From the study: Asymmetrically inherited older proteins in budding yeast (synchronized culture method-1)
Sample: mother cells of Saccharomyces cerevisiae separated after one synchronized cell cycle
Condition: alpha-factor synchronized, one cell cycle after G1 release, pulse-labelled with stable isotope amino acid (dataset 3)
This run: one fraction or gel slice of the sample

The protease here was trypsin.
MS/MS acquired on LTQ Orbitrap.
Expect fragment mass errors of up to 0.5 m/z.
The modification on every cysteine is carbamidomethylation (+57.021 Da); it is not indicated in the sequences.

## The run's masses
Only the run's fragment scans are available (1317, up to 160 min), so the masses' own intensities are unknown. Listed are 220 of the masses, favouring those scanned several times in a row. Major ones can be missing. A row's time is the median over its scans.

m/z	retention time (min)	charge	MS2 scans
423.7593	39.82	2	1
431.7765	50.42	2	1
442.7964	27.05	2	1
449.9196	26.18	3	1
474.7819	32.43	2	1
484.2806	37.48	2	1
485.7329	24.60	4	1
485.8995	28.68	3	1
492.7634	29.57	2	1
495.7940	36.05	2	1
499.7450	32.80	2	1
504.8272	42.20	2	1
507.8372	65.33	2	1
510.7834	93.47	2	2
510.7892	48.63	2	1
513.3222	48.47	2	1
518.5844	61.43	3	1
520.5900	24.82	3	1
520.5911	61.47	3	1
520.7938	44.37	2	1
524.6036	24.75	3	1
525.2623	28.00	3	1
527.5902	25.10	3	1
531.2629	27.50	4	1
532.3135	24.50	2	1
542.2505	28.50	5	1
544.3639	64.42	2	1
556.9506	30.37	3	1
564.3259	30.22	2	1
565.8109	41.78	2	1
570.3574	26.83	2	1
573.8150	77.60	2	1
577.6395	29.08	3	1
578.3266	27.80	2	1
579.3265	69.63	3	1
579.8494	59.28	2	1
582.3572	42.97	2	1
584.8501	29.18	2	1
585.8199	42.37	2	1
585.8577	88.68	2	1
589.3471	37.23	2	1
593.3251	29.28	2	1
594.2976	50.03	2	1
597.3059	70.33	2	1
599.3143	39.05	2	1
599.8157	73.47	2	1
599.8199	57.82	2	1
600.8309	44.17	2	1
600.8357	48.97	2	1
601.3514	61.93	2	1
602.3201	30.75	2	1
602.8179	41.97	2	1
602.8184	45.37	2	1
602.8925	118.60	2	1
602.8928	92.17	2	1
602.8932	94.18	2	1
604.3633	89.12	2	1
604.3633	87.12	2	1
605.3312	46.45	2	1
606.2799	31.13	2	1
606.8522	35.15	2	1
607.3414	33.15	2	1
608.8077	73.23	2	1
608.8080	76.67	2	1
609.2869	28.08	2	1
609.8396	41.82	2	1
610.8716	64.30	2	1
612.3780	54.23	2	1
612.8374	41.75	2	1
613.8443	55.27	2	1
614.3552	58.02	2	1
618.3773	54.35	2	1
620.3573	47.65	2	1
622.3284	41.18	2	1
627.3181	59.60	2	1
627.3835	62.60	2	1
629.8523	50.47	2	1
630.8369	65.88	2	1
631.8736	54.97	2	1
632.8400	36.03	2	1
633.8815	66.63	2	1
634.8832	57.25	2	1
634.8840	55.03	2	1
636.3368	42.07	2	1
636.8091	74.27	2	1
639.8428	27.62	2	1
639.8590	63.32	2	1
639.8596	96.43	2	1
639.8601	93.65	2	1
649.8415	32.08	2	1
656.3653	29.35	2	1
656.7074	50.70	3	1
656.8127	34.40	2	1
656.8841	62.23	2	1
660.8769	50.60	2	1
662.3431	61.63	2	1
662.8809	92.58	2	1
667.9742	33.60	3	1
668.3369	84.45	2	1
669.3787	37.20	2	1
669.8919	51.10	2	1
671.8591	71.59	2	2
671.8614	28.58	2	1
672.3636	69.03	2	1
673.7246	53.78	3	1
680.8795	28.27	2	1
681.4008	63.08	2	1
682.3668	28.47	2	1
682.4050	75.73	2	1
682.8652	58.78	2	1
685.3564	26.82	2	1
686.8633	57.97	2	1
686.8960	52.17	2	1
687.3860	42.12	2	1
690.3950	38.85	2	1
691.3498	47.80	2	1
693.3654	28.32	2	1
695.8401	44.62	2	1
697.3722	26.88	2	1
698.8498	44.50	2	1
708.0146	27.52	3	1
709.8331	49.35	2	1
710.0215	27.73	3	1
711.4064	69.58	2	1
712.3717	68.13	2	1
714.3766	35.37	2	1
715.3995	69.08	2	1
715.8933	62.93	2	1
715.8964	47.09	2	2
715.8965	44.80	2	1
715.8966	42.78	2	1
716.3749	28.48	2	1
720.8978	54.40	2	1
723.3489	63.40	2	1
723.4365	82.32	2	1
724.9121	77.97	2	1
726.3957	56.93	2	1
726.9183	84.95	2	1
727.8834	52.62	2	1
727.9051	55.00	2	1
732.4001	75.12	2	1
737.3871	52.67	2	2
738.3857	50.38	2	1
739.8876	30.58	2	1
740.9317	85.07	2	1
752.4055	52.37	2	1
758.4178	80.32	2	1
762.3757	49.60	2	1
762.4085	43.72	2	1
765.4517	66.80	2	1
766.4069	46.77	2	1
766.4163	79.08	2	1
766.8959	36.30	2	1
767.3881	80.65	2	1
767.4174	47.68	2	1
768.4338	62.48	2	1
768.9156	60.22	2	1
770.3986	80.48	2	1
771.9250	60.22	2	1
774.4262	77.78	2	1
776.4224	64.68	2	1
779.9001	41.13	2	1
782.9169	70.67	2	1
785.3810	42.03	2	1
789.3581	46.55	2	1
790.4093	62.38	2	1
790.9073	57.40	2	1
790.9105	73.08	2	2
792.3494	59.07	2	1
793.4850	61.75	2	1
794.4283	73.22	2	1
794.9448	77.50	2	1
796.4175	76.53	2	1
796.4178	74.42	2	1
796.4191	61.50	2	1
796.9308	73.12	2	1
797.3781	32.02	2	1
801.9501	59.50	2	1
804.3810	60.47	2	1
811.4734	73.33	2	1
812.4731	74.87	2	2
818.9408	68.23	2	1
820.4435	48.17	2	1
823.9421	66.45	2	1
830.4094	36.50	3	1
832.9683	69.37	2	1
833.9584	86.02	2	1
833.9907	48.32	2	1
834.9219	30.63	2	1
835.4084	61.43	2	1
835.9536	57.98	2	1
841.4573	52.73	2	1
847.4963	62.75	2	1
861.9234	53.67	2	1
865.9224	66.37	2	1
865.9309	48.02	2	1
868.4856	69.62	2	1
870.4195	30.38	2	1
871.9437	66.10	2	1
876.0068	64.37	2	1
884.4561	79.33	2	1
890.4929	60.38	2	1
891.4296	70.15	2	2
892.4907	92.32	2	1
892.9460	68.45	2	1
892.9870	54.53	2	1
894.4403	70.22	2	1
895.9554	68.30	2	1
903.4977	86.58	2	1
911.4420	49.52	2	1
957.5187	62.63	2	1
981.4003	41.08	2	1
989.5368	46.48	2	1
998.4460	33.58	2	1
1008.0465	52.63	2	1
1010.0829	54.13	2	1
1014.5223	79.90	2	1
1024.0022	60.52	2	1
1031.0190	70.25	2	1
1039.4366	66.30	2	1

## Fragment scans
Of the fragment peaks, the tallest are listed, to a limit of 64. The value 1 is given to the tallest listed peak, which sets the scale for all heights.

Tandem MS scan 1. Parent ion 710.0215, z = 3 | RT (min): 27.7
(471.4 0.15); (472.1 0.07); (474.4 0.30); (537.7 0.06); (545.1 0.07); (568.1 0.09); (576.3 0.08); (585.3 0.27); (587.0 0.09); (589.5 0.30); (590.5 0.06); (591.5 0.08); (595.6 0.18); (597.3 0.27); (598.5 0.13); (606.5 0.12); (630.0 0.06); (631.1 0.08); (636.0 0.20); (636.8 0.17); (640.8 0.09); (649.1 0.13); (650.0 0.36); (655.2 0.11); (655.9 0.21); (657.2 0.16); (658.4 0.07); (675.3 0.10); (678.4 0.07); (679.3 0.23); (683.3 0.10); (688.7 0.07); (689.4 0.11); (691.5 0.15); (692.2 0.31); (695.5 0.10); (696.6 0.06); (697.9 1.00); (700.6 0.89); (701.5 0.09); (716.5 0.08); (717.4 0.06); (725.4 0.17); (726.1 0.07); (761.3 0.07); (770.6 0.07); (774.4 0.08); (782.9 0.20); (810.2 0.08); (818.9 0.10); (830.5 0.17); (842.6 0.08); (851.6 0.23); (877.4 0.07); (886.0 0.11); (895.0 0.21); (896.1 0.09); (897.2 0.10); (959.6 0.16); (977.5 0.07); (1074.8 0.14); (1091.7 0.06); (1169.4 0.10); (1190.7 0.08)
Top hit: TETKEQNEPKPVTGGEEVR (confidence 0.90)
Marked peaks:
mz,ion
691.5,b12++
977.5,b18++
589.5,y5 or b5

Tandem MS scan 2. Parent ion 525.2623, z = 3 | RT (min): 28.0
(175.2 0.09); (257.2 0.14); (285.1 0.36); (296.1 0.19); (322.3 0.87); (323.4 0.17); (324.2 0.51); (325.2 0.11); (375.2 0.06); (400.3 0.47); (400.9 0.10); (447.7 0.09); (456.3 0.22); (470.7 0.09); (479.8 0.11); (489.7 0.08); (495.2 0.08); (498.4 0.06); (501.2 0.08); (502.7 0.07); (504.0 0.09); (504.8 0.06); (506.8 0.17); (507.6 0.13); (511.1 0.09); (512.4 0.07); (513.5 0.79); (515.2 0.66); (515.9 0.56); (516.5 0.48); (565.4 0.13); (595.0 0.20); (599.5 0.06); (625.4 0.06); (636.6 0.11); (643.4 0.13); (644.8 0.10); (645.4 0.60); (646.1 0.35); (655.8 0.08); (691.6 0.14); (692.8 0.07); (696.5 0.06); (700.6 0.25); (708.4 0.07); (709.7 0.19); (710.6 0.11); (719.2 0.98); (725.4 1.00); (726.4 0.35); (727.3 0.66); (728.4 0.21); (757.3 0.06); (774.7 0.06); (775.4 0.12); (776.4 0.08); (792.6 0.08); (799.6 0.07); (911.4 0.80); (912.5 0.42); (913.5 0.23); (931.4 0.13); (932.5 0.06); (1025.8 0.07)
Top hit: HFTYPEGVKPQDR (confidence 0.99)
Marked peaks:
mz,ion
175.2,y1
515.2,y4
643.4,y5
322.3,y5++
799.6,y7
400.3,y7++
1025.8,y9
513.5,y9++
595.0,y10++
645.4,y11++
719.2,y12++
479.8,y12+++
285.1,b2
775.4,b6
931.4,b8
700.6,b12++
625.4,y5-H2O
757.3,b6-H2O
691.6,b12-H2O++
257.2,a2
776.4,b6 iso1
932.5,b8 iso1

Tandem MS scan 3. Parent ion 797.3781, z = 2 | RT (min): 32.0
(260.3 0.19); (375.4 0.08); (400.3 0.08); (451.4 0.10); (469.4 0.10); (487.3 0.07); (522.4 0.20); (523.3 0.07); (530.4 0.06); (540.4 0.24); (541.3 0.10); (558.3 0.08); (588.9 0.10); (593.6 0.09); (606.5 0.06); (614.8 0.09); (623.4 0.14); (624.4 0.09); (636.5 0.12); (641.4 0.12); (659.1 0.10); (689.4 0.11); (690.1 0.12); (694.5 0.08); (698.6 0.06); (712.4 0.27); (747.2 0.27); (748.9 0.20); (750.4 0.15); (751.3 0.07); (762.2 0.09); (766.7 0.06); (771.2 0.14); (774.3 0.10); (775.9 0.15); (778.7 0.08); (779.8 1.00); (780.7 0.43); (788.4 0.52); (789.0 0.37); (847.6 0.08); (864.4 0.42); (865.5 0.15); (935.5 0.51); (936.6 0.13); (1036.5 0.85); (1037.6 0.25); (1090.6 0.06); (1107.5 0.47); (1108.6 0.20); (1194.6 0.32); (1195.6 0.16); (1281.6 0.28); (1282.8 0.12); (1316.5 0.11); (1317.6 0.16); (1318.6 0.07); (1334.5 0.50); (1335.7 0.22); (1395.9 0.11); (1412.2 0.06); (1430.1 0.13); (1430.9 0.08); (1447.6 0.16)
Top hit: TPNSSATANNNFDIK (confidence 0.99)
Marked peaks:
mz,ion
260.3,y2
522.4,y4
636.5,y5
750.4,y6
864.4,y7
935.5,y8
1036.5,y9
1107.5,y10
1194.6,y11
1281.6,y12
698.6,y13++
400.3,b4
487.3,b5
558.3,b6
1334.5,b13
1447.6,b14
1090.6,y10-NH3
540.4,b6-H2O
712.4,b8-H2O
1316.5,b13-H2O
1317.6,b13-NH3
530.4,a6
641.4,y12++ or b7-H2O
788.4,prec-H2O++
523.3,y4 iso1
751.3,y6 iso1
865.5,y7 iso1
936.6,y8 iso1
1037.6,y9 iso1
1108.6,y10 iso1
1195.6,y11 iso1
1282.8,y12 iso1
1318.6,b13-NH3 iso1
1335.7,b13 iso1

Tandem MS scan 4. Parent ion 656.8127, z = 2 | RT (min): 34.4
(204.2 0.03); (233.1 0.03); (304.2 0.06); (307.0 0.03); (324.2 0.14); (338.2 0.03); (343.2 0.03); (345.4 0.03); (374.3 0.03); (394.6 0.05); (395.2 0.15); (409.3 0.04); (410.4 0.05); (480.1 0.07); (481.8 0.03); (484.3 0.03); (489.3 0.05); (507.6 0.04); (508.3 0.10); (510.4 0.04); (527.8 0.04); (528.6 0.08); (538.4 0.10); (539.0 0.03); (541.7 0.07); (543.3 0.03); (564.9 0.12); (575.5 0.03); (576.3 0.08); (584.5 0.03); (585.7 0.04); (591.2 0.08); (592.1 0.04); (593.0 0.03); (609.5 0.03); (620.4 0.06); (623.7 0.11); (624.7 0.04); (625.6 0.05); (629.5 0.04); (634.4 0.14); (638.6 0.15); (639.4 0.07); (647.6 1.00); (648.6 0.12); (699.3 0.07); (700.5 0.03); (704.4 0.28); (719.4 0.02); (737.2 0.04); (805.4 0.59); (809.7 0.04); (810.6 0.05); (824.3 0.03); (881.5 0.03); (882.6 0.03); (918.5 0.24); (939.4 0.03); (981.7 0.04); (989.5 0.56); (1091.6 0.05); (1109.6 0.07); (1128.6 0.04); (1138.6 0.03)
Top hit: YCAITGASDGIGK (confidence 0.99)
Marked peaks:
mz,ion
204.2,y2
374.3,y4
489.3,y5
576.3,y6
704.4,y8
805.4,y9
918.5,y10
989.5,y11
324.2,b2
395.2,b3
508.3,b4
609.5,b5
939.4,b9
1109.6,b11
591.2,b5-H2O
719.4,b7-H2O
1138.6,a12

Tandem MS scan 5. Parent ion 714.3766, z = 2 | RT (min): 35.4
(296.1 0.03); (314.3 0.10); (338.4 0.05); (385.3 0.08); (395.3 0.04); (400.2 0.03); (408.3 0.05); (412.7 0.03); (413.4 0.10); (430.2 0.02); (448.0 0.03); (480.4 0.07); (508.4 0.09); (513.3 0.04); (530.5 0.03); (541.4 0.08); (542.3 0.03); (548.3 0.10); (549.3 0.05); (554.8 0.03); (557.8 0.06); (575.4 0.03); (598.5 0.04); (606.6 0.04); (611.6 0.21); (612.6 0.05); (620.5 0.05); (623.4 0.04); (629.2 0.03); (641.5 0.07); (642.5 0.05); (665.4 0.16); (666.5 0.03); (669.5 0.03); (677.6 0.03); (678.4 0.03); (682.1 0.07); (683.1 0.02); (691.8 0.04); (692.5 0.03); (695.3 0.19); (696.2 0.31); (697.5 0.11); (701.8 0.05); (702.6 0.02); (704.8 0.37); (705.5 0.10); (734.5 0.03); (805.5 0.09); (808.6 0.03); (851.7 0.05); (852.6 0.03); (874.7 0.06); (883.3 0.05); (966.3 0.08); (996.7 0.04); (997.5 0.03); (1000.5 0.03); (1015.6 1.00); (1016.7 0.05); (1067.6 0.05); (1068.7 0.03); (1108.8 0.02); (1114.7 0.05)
Top hit: SPEVPIAQGTSVSR (confidence 0.99)
Marked peaks:
mz,ion
734.5,y7
805.5,y8
1015.6,y10
508.4,y10++
1114.7,y11
314.3,b3
413.4,b4
623.4,b6
1067.6,b11
296.1,b3-H2O
395.3,b4-H2O
385.3,a4
705.5,prec-H2O++
1016.7,y10 iso1
1068.7,b11 iso1

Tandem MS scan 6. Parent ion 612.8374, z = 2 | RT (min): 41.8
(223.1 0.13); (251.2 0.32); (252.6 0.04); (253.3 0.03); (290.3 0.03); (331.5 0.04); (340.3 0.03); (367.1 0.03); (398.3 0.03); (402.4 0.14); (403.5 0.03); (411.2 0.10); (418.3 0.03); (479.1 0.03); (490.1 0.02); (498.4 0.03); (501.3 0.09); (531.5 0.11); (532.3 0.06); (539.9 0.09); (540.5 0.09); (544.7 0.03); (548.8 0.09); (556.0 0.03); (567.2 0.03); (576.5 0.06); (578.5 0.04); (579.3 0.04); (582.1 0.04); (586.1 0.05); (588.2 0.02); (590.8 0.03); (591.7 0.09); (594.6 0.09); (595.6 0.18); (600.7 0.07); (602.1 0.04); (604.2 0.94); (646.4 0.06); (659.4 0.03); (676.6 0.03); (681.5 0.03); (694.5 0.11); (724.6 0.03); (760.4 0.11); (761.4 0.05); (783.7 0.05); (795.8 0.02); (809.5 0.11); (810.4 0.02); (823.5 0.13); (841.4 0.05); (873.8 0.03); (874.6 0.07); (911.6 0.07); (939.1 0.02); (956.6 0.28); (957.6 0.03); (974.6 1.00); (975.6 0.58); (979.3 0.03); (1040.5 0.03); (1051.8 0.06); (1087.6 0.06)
Top hit: HITINDLSVGR (confidence 0.99)
Marked peaks:
mz,ion
418.3,y4
531.5,y5
646.4,y6
760.4,y7
974.6,y9
1087.6,y10
251.2,b2
579.3,b5
694.5,b6
956.6,y9-H2O
223.1,a2
604.2,prec-H2O++
761.4,y7 iso1
975.6,y9 iso1

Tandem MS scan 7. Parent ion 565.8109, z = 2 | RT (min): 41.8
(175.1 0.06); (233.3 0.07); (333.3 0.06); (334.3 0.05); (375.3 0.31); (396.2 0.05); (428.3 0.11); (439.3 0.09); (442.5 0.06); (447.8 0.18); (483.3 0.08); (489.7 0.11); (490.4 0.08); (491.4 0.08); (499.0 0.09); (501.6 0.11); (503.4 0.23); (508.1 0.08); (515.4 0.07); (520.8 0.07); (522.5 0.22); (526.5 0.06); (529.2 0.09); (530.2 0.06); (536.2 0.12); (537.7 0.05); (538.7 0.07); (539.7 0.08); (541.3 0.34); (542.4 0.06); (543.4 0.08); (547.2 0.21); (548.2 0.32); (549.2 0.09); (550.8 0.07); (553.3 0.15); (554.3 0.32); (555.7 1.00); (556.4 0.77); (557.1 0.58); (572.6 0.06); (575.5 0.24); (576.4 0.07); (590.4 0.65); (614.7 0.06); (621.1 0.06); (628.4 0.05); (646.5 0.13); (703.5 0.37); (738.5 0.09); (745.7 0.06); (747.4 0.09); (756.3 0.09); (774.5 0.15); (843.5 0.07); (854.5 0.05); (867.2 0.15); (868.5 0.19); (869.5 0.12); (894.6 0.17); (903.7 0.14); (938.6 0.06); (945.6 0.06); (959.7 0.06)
Top hit: AGVEAISQSLR (confidence 0.99)
Marked peaks:
mz,ion
175.1,y1
375.3,y3
503.4,y4
590.4,y5
703.5,y6
774.5,y7
903.7,y8
428.3,b5
541.3,b6
628.4,b7
843.5,b9
738.5,b8-H2O
938.6,b10-H2O
556.4,prec-H2O++
542.4,b6 iso1

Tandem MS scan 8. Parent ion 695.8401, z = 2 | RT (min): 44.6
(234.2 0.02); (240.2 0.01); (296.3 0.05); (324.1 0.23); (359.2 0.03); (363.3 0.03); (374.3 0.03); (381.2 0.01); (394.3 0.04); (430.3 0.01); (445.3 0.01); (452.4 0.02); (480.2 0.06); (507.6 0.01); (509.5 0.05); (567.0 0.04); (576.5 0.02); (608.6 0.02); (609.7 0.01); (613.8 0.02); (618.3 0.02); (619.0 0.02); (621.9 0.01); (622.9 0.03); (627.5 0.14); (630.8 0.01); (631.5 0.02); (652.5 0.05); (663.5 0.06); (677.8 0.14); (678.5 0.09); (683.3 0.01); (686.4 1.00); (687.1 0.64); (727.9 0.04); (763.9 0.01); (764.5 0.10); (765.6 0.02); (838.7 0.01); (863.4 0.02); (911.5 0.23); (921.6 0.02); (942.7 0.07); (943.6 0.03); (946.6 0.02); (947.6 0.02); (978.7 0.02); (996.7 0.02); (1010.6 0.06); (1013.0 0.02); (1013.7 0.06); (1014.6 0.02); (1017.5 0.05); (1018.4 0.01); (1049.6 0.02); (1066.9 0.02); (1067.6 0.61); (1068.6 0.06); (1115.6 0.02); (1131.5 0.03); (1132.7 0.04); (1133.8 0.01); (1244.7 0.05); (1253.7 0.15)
Top hit: HWGVFTSSDNLK (confidence 0.99)
Marked peaks:
mz,ion
374.3,y3
576.5,y5
663.5,y6
764.5,y7
911.5,y8
1010.6,y9
1067.6,y10
1253.7,y11
324.1,b2
480.2,b4
1017.5,b9
1131.5,b10
1244.7,b11
1049.6,y10-H2O
363.3,b3-H2O
296.3,a2
452.4,a4
627.5,b5 or y11++
686.4,prec-H2O++
765.6,y7 iso1
1018.4,b9 iso1
1068.6,y10 iso1

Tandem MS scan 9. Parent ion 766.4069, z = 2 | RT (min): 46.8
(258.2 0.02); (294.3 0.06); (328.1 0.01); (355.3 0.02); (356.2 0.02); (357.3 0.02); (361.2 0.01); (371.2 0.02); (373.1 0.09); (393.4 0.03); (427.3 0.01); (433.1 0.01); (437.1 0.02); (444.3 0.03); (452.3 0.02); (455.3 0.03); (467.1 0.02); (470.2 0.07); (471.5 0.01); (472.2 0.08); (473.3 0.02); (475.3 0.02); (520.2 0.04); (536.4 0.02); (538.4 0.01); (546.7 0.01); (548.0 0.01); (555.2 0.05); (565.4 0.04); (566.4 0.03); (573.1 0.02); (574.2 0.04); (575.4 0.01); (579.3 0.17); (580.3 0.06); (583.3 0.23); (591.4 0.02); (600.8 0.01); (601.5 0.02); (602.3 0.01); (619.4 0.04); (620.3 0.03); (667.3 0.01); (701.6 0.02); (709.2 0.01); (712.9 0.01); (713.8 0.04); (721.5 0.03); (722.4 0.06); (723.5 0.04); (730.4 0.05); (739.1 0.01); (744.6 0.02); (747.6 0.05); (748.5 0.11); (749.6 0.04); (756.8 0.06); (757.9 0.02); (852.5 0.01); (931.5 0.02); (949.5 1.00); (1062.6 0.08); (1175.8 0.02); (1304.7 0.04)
Top hit: VQELIPQQNTSFK (confidence 0.99)
Marked peaks:
mz,ion
294.3,y2
949.5,y8
475.3,y8++
1062.6,y9
1304.7,y11
470.2,b4
583.3,b5
579.3,y5-NH3
565.4,b5-H2O
580.3,y5-NH3 iso1

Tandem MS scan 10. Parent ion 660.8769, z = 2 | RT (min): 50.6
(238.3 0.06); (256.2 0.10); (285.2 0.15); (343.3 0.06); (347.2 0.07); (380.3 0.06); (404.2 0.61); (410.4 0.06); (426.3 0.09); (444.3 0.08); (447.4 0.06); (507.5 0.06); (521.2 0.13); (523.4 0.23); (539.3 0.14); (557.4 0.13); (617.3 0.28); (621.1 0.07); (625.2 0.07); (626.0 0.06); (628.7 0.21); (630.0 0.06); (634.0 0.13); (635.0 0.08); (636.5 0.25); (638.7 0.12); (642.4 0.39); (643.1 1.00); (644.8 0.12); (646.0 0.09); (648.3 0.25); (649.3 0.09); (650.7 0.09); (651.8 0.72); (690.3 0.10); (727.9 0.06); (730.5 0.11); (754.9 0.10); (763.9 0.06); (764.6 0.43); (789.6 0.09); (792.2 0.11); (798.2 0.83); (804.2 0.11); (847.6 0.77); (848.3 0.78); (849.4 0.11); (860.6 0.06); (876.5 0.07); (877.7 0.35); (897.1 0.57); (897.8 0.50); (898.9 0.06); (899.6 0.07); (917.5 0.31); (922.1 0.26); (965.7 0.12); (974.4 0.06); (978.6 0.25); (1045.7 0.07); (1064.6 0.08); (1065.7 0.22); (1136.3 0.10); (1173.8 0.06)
Top hit: SPASTIQILGAEK(+6) (confidence 0.99)
Marked peaks:
mz,ion
410.4,y4
523.4,y5
636.5,y6
764.6,y7
877.7,y8
978.6,y9
1065.7,y10
256.2,b3
343.3,b4
444.3,b5
557.4,b6
860.6,y8-NH3
238.3,b3-H2O
426.3,b5-H2O
539.3,b6-H2O
651.8,prec-H2O++

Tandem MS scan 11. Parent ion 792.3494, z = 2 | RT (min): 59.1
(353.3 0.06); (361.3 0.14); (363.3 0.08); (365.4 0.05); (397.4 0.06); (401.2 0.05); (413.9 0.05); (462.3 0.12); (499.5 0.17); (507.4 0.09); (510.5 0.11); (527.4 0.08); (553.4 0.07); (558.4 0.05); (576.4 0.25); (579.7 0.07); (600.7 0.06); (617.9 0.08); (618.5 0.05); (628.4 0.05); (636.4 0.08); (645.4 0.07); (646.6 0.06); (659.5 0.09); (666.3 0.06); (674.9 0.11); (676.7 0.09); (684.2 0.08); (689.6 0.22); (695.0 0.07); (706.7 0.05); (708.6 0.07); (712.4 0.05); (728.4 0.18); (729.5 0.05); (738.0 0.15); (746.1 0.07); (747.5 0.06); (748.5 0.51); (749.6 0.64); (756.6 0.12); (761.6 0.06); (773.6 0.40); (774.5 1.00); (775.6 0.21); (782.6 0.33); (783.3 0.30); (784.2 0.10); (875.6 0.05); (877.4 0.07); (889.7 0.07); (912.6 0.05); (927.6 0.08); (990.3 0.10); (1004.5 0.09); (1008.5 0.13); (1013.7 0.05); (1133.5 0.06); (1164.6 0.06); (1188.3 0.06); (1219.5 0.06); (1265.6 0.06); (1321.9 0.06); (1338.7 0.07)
Top hit: GCTTCDSLLNTWR (confidence 0.99)
Marked peaks:
mz,ion
361.3,y2
462.3,y3
576.4,y4
689.6,y5
1004.5,y8
1164.6,y9
1265.6,y10
684.2,y11++
1008.5,b9
558.4,y4-H2O
674.9,y11-H2O++
877.4,b8-H2O
783.3,prec-H2O++

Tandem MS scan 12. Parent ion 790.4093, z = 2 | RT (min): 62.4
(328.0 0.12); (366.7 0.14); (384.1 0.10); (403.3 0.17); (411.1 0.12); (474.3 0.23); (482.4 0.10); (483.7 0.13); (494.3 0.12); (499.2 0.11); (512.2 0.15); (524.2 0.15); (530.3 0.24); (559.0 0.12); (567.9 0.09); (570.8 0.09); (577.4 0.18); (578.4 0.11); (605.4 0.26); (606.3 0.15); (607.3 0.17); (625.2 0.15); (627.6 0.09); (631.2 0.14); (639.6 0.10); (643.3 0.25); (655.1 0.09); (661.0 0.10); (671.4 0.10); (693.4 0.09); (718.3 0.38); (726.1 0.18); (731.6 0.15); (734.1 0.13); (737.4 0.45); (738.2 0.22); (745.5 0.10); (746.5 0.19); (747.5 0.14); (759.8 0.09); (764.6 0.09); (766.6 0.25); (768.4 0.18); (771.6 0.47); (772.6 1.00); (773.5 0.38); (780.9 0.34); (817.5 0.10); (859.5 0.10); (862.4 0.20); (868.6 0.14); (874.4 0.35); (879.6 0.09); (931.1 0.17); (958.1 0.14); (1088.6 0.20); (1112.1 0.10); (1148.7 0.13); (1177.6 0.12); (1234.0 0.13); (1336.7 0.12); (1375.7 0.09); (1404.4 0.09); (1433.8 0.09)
Top hit: IDVSQYGVIMAGAQK (confidence 0.99)
Marked peaks:
mz,ion
403.3,y4
474.3,y5
605.4,y6
718.3,y7
817.5,y8
874.4,y9
734.1,y14++
862.4,b8
1177.6,b11
1088.6,b10-H2O
780.9,prec-H2O++

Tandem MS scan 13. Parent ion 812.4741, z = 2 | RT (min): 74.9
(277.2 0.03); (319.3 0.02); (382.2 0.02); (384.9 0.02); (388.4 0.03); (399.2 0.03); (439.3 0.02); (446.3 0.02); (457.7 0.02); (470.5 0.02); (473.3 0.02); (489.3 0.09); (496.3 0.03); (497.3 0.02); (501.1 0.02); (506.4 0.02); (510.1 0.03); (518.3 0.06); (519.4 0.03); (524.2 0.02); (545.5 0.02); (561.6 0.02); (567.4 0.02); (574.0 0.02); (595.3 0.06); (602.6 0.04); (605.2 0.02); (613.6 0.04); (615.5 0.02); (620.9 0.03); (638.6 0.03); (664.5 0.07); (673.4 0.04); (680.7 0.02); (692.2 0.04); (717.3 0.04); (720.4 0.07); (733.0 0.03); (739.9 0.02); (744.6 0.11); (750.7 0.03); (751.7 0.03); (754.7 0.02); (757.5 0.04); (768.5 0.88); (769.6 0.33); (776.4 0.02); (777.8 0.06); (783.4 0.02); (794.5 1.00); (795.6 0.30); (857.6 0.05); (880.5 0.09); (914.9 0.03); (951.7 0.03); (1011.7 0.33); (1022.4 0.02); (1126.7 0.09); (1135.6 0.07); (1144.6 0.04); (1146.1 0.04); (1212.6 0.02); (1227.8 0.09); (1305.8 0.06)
Top hit: ALIVTDPGIAAIGLSGR (confidence 0.99)
Marked peaks:
mz,ion
319.3,y3
489.3,y5
673.4,y7
744.6,y8
857.6,y9
1011.7,y11
506.4,y11++
1126.7,y12
1227.8,y13
613.6,b6
880.5,b9
951.7,b10
1135.6,b12
1305.8,b14
595.3,b6-H2O
470.5,a5

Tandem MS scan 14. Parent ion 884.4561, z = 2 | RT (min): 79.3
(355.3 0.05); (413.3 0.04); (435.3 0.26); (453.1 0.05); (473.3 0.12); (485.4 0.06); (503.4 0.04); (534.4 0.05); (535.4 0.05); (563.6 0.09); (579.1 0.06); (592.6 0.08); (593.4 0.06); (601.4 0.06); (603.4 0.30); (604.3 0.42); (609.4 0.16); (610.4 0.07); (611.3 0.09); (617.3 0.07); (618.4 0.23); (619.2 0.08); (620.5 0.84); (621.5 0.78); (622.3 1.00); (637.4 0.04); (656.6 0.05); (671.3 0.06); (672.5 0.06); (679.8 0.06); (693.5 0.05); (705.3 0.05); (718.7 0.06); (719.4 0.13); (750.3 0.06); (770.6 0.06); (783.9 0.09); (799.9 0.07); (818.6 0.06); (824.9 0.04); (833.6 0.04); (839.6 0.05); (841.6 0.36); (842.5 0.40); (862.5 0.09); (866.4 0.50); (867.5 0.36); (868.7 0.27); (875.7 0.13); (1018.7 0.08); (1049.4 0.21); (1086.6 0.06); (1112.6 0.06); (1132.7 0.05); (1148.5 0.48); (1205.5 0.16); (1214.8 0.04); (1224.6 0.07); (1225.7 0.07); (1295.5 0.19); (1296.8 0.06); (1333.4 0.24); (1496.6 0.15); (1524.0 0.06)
Top hit: AVVASDIMYVVGQYPR (confidence 0.99)
Marked peaks:
mz,ion
435.3,y3
620.5,y5
719.4,y6
818.6,y7
1112.6,y9
1225.7,y10
1049.4,b10
1148.5,b11
1205.5,b12
1333.4,b13
1496.6,b14
875.7,prec-H2O++

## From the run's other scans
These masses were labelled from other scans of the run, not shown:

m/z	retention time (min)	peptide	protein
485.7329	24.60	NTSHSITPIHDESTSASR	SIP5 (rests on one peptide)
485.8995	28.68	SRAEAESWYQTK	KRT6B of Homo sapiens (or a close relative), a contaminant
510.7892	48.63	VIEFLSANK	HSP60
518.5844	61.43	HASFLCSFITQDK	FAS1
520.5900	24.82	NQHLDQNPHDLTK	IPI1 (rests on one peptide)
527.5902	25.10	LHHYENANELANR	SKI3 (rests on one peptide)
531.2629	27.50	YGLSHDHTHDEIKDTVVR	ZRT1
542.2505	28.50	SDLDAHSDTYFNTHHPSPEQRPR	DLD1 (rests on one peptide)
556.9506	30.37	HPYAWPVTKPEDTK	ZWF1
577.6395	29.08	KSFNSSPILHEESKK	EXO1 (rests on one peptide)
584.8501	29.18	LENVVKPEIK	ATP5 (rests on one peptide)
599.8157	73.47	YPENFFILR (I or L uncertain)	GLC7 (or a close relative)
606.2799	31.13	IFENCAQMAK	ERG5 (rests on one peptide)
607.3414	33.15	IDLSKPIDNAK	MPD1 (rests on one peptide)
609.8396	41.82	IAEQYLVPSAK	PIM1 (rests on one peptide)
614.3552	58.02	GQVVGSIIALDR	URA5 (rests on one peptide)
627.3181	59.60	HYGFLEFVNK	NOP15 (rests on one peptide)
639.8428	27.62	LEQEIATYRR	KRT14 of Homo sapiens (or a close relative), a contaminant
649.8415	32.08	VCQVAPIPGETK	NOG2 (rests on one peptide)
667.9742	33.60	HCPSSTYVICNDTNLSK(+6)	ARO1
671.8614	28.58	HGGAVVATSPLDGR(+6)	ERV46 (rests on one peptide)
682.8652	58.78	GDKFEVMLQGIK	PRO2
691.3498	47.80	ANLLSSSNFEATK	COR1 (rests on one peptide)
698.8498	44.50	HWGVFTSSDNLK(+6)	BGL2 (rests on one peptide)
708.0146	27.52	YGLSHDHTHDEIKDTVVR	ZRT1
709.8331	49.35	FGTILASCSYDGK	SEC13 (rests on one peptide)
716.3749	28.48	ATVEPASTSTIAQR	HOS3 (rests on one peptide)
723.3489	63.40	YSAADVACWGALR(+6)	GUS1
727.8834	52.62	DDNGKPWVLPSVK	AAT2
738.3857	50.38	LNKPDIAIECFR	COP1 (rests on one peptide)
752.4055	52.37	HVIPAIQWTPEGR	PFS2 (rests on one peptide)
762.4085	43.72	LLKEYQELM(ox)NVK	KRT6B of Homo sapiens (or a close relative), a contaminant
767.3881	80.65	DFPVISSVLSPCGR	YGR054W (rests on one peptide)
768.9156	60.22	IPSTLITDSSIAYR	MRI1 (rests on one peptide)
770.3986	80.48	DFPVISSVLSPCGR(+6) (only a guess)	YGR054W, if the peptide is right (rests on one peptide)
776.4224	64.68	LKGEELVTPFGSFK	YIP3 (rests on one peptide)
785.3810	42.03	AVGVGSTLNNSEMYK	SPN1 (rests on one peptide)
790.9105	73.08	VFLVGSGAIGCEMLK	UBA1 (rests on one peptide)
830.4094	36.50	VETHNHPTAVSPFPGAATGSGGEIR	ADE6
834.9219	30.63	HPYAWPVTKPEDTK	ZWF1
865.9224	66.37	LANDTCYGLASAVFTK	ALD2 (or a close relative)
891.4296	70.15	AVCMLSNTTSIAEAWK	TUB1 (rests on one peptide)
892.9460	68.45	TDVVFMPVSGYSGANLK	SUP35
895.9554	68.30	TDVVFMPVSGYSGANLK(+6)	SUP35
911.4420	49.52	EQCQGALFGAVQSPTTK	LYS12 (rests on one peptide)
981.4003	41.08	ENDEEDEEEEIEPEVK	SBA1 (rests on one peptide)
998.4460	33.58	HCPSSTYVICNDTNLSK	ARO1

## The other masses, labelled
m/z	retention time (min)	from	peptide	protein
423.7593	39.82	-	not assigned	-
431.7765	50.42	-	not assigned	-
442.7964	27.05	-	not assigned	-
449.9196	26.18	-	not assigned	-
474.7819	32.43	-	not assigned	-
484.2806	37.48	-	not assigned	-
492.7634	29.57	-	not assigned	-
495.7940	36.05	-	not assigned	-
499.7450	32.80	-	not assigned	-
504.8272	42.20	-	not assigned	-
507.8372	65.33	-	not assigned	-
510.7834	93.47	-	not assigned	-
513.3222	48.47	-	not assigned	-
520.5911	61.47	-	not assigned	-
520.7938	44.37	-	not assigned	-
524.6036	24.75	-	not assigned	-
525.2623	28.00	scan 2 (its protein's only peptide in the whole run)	HFTYPEGVKPQDR	STP2 (rests on one peptide)
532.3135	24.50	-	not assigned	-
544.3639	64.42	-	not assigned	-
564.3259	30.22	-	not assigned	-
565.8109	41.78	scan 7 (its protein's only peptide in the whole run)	AGVEAISQSLR	PRE5 (rests on one peptide)
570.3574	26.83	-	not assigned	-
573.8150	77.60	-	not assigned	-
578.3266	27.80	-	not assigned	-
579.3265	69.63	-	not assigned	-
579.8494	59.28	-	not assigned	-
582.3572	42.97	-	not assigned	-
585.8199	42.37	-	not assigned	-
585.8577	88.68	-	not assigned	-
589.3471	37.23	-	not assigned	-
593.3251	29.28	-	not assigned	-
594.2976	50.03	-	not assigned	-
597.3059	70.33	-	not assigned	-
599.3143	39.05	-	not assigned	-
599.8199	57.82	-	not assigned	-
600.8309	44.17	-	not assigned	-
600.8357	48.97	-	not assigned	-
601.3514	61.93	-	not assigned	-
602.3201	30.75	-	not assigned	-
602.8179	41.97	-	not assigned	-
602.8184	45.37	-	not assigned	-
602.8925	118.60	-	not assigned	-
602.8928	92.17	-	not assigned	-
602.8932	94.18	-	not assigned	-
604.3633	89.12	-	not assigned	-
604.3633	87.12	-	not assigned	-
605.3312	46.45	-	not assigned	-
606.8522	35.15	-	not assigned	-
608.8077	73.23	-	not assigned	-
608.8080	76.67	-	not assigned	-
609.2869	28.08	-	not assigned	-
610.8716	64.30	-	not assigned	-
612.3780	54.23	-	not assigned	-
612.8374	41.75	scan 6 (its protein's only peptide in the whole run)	HITINDLSVGR	TSA2 (rests on one peptide)
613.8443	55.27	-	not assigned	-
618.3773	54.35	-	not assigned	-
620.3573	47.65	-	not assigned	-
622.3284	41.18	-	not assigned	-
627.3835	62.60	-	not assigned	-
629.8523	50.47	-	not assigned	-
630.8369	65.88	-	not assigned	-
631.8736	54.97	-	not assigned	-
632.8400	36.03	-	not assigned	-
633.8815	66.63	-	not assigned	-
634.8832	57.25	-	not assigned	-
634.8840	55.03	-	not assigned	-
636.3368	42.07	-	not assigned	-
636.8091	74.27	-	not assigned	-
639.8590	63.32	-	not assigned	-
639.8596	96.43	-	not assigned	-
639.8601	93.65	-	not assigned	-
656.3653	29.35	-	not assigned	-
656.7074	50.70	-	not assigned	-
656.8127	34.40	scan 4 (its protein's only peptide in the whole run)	YCAITGASDGIGK	IFA38 (rests on one peptide)
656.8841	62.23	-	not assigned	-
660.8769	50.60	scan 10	SPASTIQILGAEK(+6)	NOP58
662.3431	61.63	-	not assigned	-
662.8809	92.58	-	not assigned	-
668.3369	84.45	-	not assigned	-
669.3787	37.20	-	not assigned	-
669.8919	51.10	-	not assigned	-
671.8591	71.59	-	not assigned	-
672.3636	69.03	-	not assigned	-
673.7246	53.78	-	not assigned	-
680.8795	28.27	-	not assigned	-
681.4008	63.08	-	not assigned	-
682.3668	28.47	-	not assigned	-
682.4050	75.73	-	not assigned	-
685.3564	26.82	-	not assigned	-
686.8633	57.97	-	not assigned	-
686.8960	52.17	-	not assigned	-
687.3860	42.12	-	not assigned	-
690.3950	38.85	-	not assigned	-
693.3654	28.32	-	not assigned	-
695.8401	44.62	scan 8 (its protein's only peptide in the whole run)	HWGVFTSSDNLK	BGL2 (rests on one peptide)
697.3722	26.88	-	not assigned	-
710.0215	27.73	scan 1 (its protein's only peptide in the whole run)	TETKEQNEPKPVTGGEEVR	YIL161W (rests on one peptide)
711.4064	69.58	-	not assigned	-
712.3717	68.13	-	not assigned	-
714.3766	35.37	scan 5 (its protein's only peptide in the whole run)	SPEVPIAQGTSVSR	KTR3 (rests on one peptide)
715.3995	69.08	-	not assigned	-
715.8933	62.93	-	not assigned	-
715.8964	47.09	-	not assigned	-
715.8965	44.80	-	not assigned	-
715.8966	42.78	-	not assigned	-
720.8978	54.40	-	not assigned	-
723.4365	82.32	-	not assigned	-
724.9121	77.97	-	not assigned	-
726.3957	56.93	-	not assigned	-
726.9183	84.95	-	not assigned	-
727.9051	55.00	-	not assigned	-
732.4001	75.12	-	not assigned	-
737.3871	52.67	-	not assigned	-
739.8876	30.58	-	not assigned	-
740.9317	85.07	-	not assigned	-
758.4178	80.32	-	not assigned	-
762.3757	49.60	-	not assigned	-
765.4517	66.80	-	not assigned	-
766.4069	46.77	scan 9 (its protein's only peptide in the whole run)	VQELIPQQNTSFK	GCN1 (rests on one peptide)
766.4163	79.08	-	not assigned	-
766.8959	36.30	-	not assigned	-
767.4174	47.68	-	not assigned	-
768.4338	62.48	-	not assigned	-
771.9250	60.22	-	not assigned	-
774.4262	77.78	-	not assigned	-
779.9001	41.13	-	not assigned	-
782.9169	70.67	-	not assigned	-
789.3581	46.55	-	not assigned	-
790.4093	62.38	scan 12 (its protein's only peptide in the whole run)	IDVSQYGVIMAGAQK	SER1 (rests on one peptide)
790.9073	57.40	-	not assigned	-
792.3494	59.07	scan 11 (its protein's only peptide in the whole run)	GCTTCDSLLNTWR	ISC1 (rests on one peptide)
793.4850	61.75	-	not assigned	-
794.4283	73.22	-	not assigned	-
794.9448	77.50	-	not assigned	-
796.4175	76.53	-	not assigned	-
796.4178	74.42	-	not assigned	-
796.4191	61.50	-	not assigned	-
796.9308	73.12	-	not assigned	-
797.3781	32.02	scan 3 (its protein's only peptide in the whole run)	TPNSSATANNNFDIK	PRS5 (rests on one peptide)
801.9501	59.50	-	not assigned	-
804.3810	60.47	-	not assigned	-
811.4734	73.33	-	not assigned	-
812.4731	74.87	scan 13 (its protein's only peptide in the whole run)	ALIVTDPGIAAIGLSGR	ADH4 (rests on one peptide)
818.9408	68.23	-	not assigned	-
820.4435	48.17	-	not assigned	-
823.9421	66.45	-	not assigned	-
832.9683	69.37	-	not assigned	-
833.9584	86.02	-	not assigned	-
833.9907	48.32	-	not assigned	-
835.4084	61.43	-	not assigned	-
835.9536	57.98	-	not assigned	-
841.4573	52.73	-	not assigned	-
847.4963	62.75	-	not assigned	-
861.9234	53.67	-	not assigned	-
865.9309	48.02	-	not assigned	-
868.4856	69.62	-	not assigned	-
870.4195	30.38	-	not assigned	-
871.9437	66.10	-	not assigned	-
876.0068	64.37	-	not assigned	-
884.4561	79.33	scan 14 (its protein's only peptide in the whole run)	AVVASDIMYVVGQYPR	CRM1 (rests on one peptide)
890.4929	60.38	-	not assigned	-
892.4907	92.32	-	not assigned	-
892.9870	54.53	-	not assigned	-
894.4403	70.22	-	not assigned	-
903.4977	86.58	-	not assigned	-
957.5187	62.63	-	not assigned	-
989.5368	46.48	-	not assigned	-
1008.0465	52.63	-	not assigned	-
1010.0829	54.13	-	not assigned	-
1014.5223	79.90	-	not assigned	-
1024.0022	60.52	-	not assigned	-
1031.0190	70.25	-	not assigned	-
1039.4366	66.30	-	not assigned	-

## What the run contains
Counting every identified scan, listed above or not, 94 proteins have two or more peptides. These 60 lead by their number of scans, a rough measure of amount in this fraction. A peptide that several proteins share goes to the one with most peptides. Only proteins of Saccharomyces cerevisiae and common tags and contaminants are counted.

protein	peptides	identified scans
Enolase 2 (ENO2, P00925) (or a close relative)	2	42
Phosphoglycerate kinase (PGK1, P00560)	4	36
Peroxiredoxin TSA1 (TSA1, P34760)	2	30
Heat shock protein SSA1 (SSA1, P10591) (or a close relative)	5	24
Fructose-bisphosphate aldolase (FBA1, P14540)	2	23
Elongation factor 1-alpha (TEF1, P02994)	3	22
Small ribosomal subunit protein eS19A (RPS19A, P07280) (or a close relative)	2	18
Ribosome-associated molecular chaperone SSB2 (SSB2, P40150)	5	15
Elongation factor 2 (EFT1, P32324)	3	12
Fatty acid synthase subunit alpha (FAS2, P19097)	6	8
ATP-dependent molecular chaperone HSC82 (HSC82, P15108)	5	8
Large ribosomal subunit protein uL14A (RPL23A, P0CX41)	2	7
Keratin, type II cytoskeletal 6B (KRT6B, P04259, Homo sapiens), a common contaminant	5	6
Keratin, type II cytoskeletal 1 (KRT1, P04264, Homo sapiens), a common contaminant	5	6
Lysine--tRNA ligase, cytoplasmic (KRS1, P15180)	5	5
Multifunctional protein URA2 (URA2, P07259)	5	5
3-isopropylmalate dehydratase (LEU1, P07264)	4	5
Adenosylhomocysteinase (SAH1, P39954)	4	5
Pentafunctional AROM polypeptide (ARO1, P08566)	2	5
Small ribosomal subunit protein eS21A (RPS21A, P0C0V8) (or a close relative)	2	5
S-adenosylmethionine synthase 2 (SAM2, P19358)	4	4
Importin subunit beta-4 (KAP123, P40069)	4	4
ATP-dependent 6-phosphofructokinase subunit alpha (PFK1, P16861)	4	4
Import motor subunit, mitochondrial (SSC1, P0CS90)	4	4
Heat shock protein 104 (HSP104, P31539)	3	4
Pyruvate kinase 1 (CDC19, P00549)	3	4
Fatty acid synthase subunit beta (FAS1, P07149)	3	4
Pyruvate decarboxylase isozyme 1 (PDC1, P06169)	3	4
Small ribosomal subunit protein uS3 (RPS3, P05750)	2	4
Large ribosomal subunit protein uL16 (RPL10, P41805)	2	4
Serine/threonine-protein phosphatase PP1-2 (GLC7, P32598)	2	4
Aspartate aminotransferase, cytoplasmic (AAT2, P23542)	3	3
ATP-dependent RNA helicase DED1 (DED1, P06634)	3	3
Protein GVP36 (GVP36, P40531)	3	3
Glucose-6-phosphate isomerase (PGI1, P12709)	3	3
Large ribosomal subunit protein uL29A (RPL35A, P0CX84)	3	3
Aldehyde dehydrogenase [NAD(P)+] 1 (ALD2, P47771)	3	3
ATP synthase subunit beta, mitochondrial (ATP2, P00830)	3	3
Cell division control protein 48 (CDC48, P25694)	3	3
Gamma-glutamyl phosphate reductase (PRO2, P54885)	3	3
Phosphoribosylformylglycinamidine synthase (ADE6, P38972)	3	3
Protein SCP160 (SCP160, P06105)	3	3
Keratin, type I cytoskeletal 14 (KRT14, P02533, Homo sapiens), a common contaminant	3	3
Eukaryotic peptide chain release factor GTP-binding subunit (SUP35, P05453)	2	3
Glucose-6-phosphate 1-dehydrogenase (ZWF1, P11412)	2	3
Non-selective voltage-gated ion channel 1 (POR1, P04840)	2	3
Large ribosomal subunit protein uL11A (RPL12A, P0CX53)	2	3
Glycerol-3-phosphate dehydrogenase [NAD(+)] 1 (GPD1, Q00055)	2	3
Large ribosomal subunit protein uL30A (RPL7A, P05737) (or a close relative)	2	3
Small ribosomal subunit protein uS4B (RPS9B, P05755)	2	3
Zinc-regulated transporter 1 (ZRT1, P32804)	2	3
Branched-chain-amino-acid aminotransferase, mitochondrial (BAT1, P38891)	2	3
Glutamate--tRNA ligase, cytoplasmic (GUS1, P46655)	2	3
NADP-specific glutamate dehydrogenase 1 (GDH1, P07262)	2	3
Acetyl-CoA carboxylase (ACC1, Q00955)	2	2
Cystathionine beta-synthase (CYS4, P32582)	2	2
Eukaryotic translation initiation factor 3 subunit I (TIF34, P40217)	2	2
Heat shock protein 60, mitochondrial (HSP60, P19882)	2	2
Acetyl-coenzyme A synthetase 2 (ACS2, P52910)	2	2
Endoplasmic reticulum chaperone BiP (KAR2, P16474)	2	2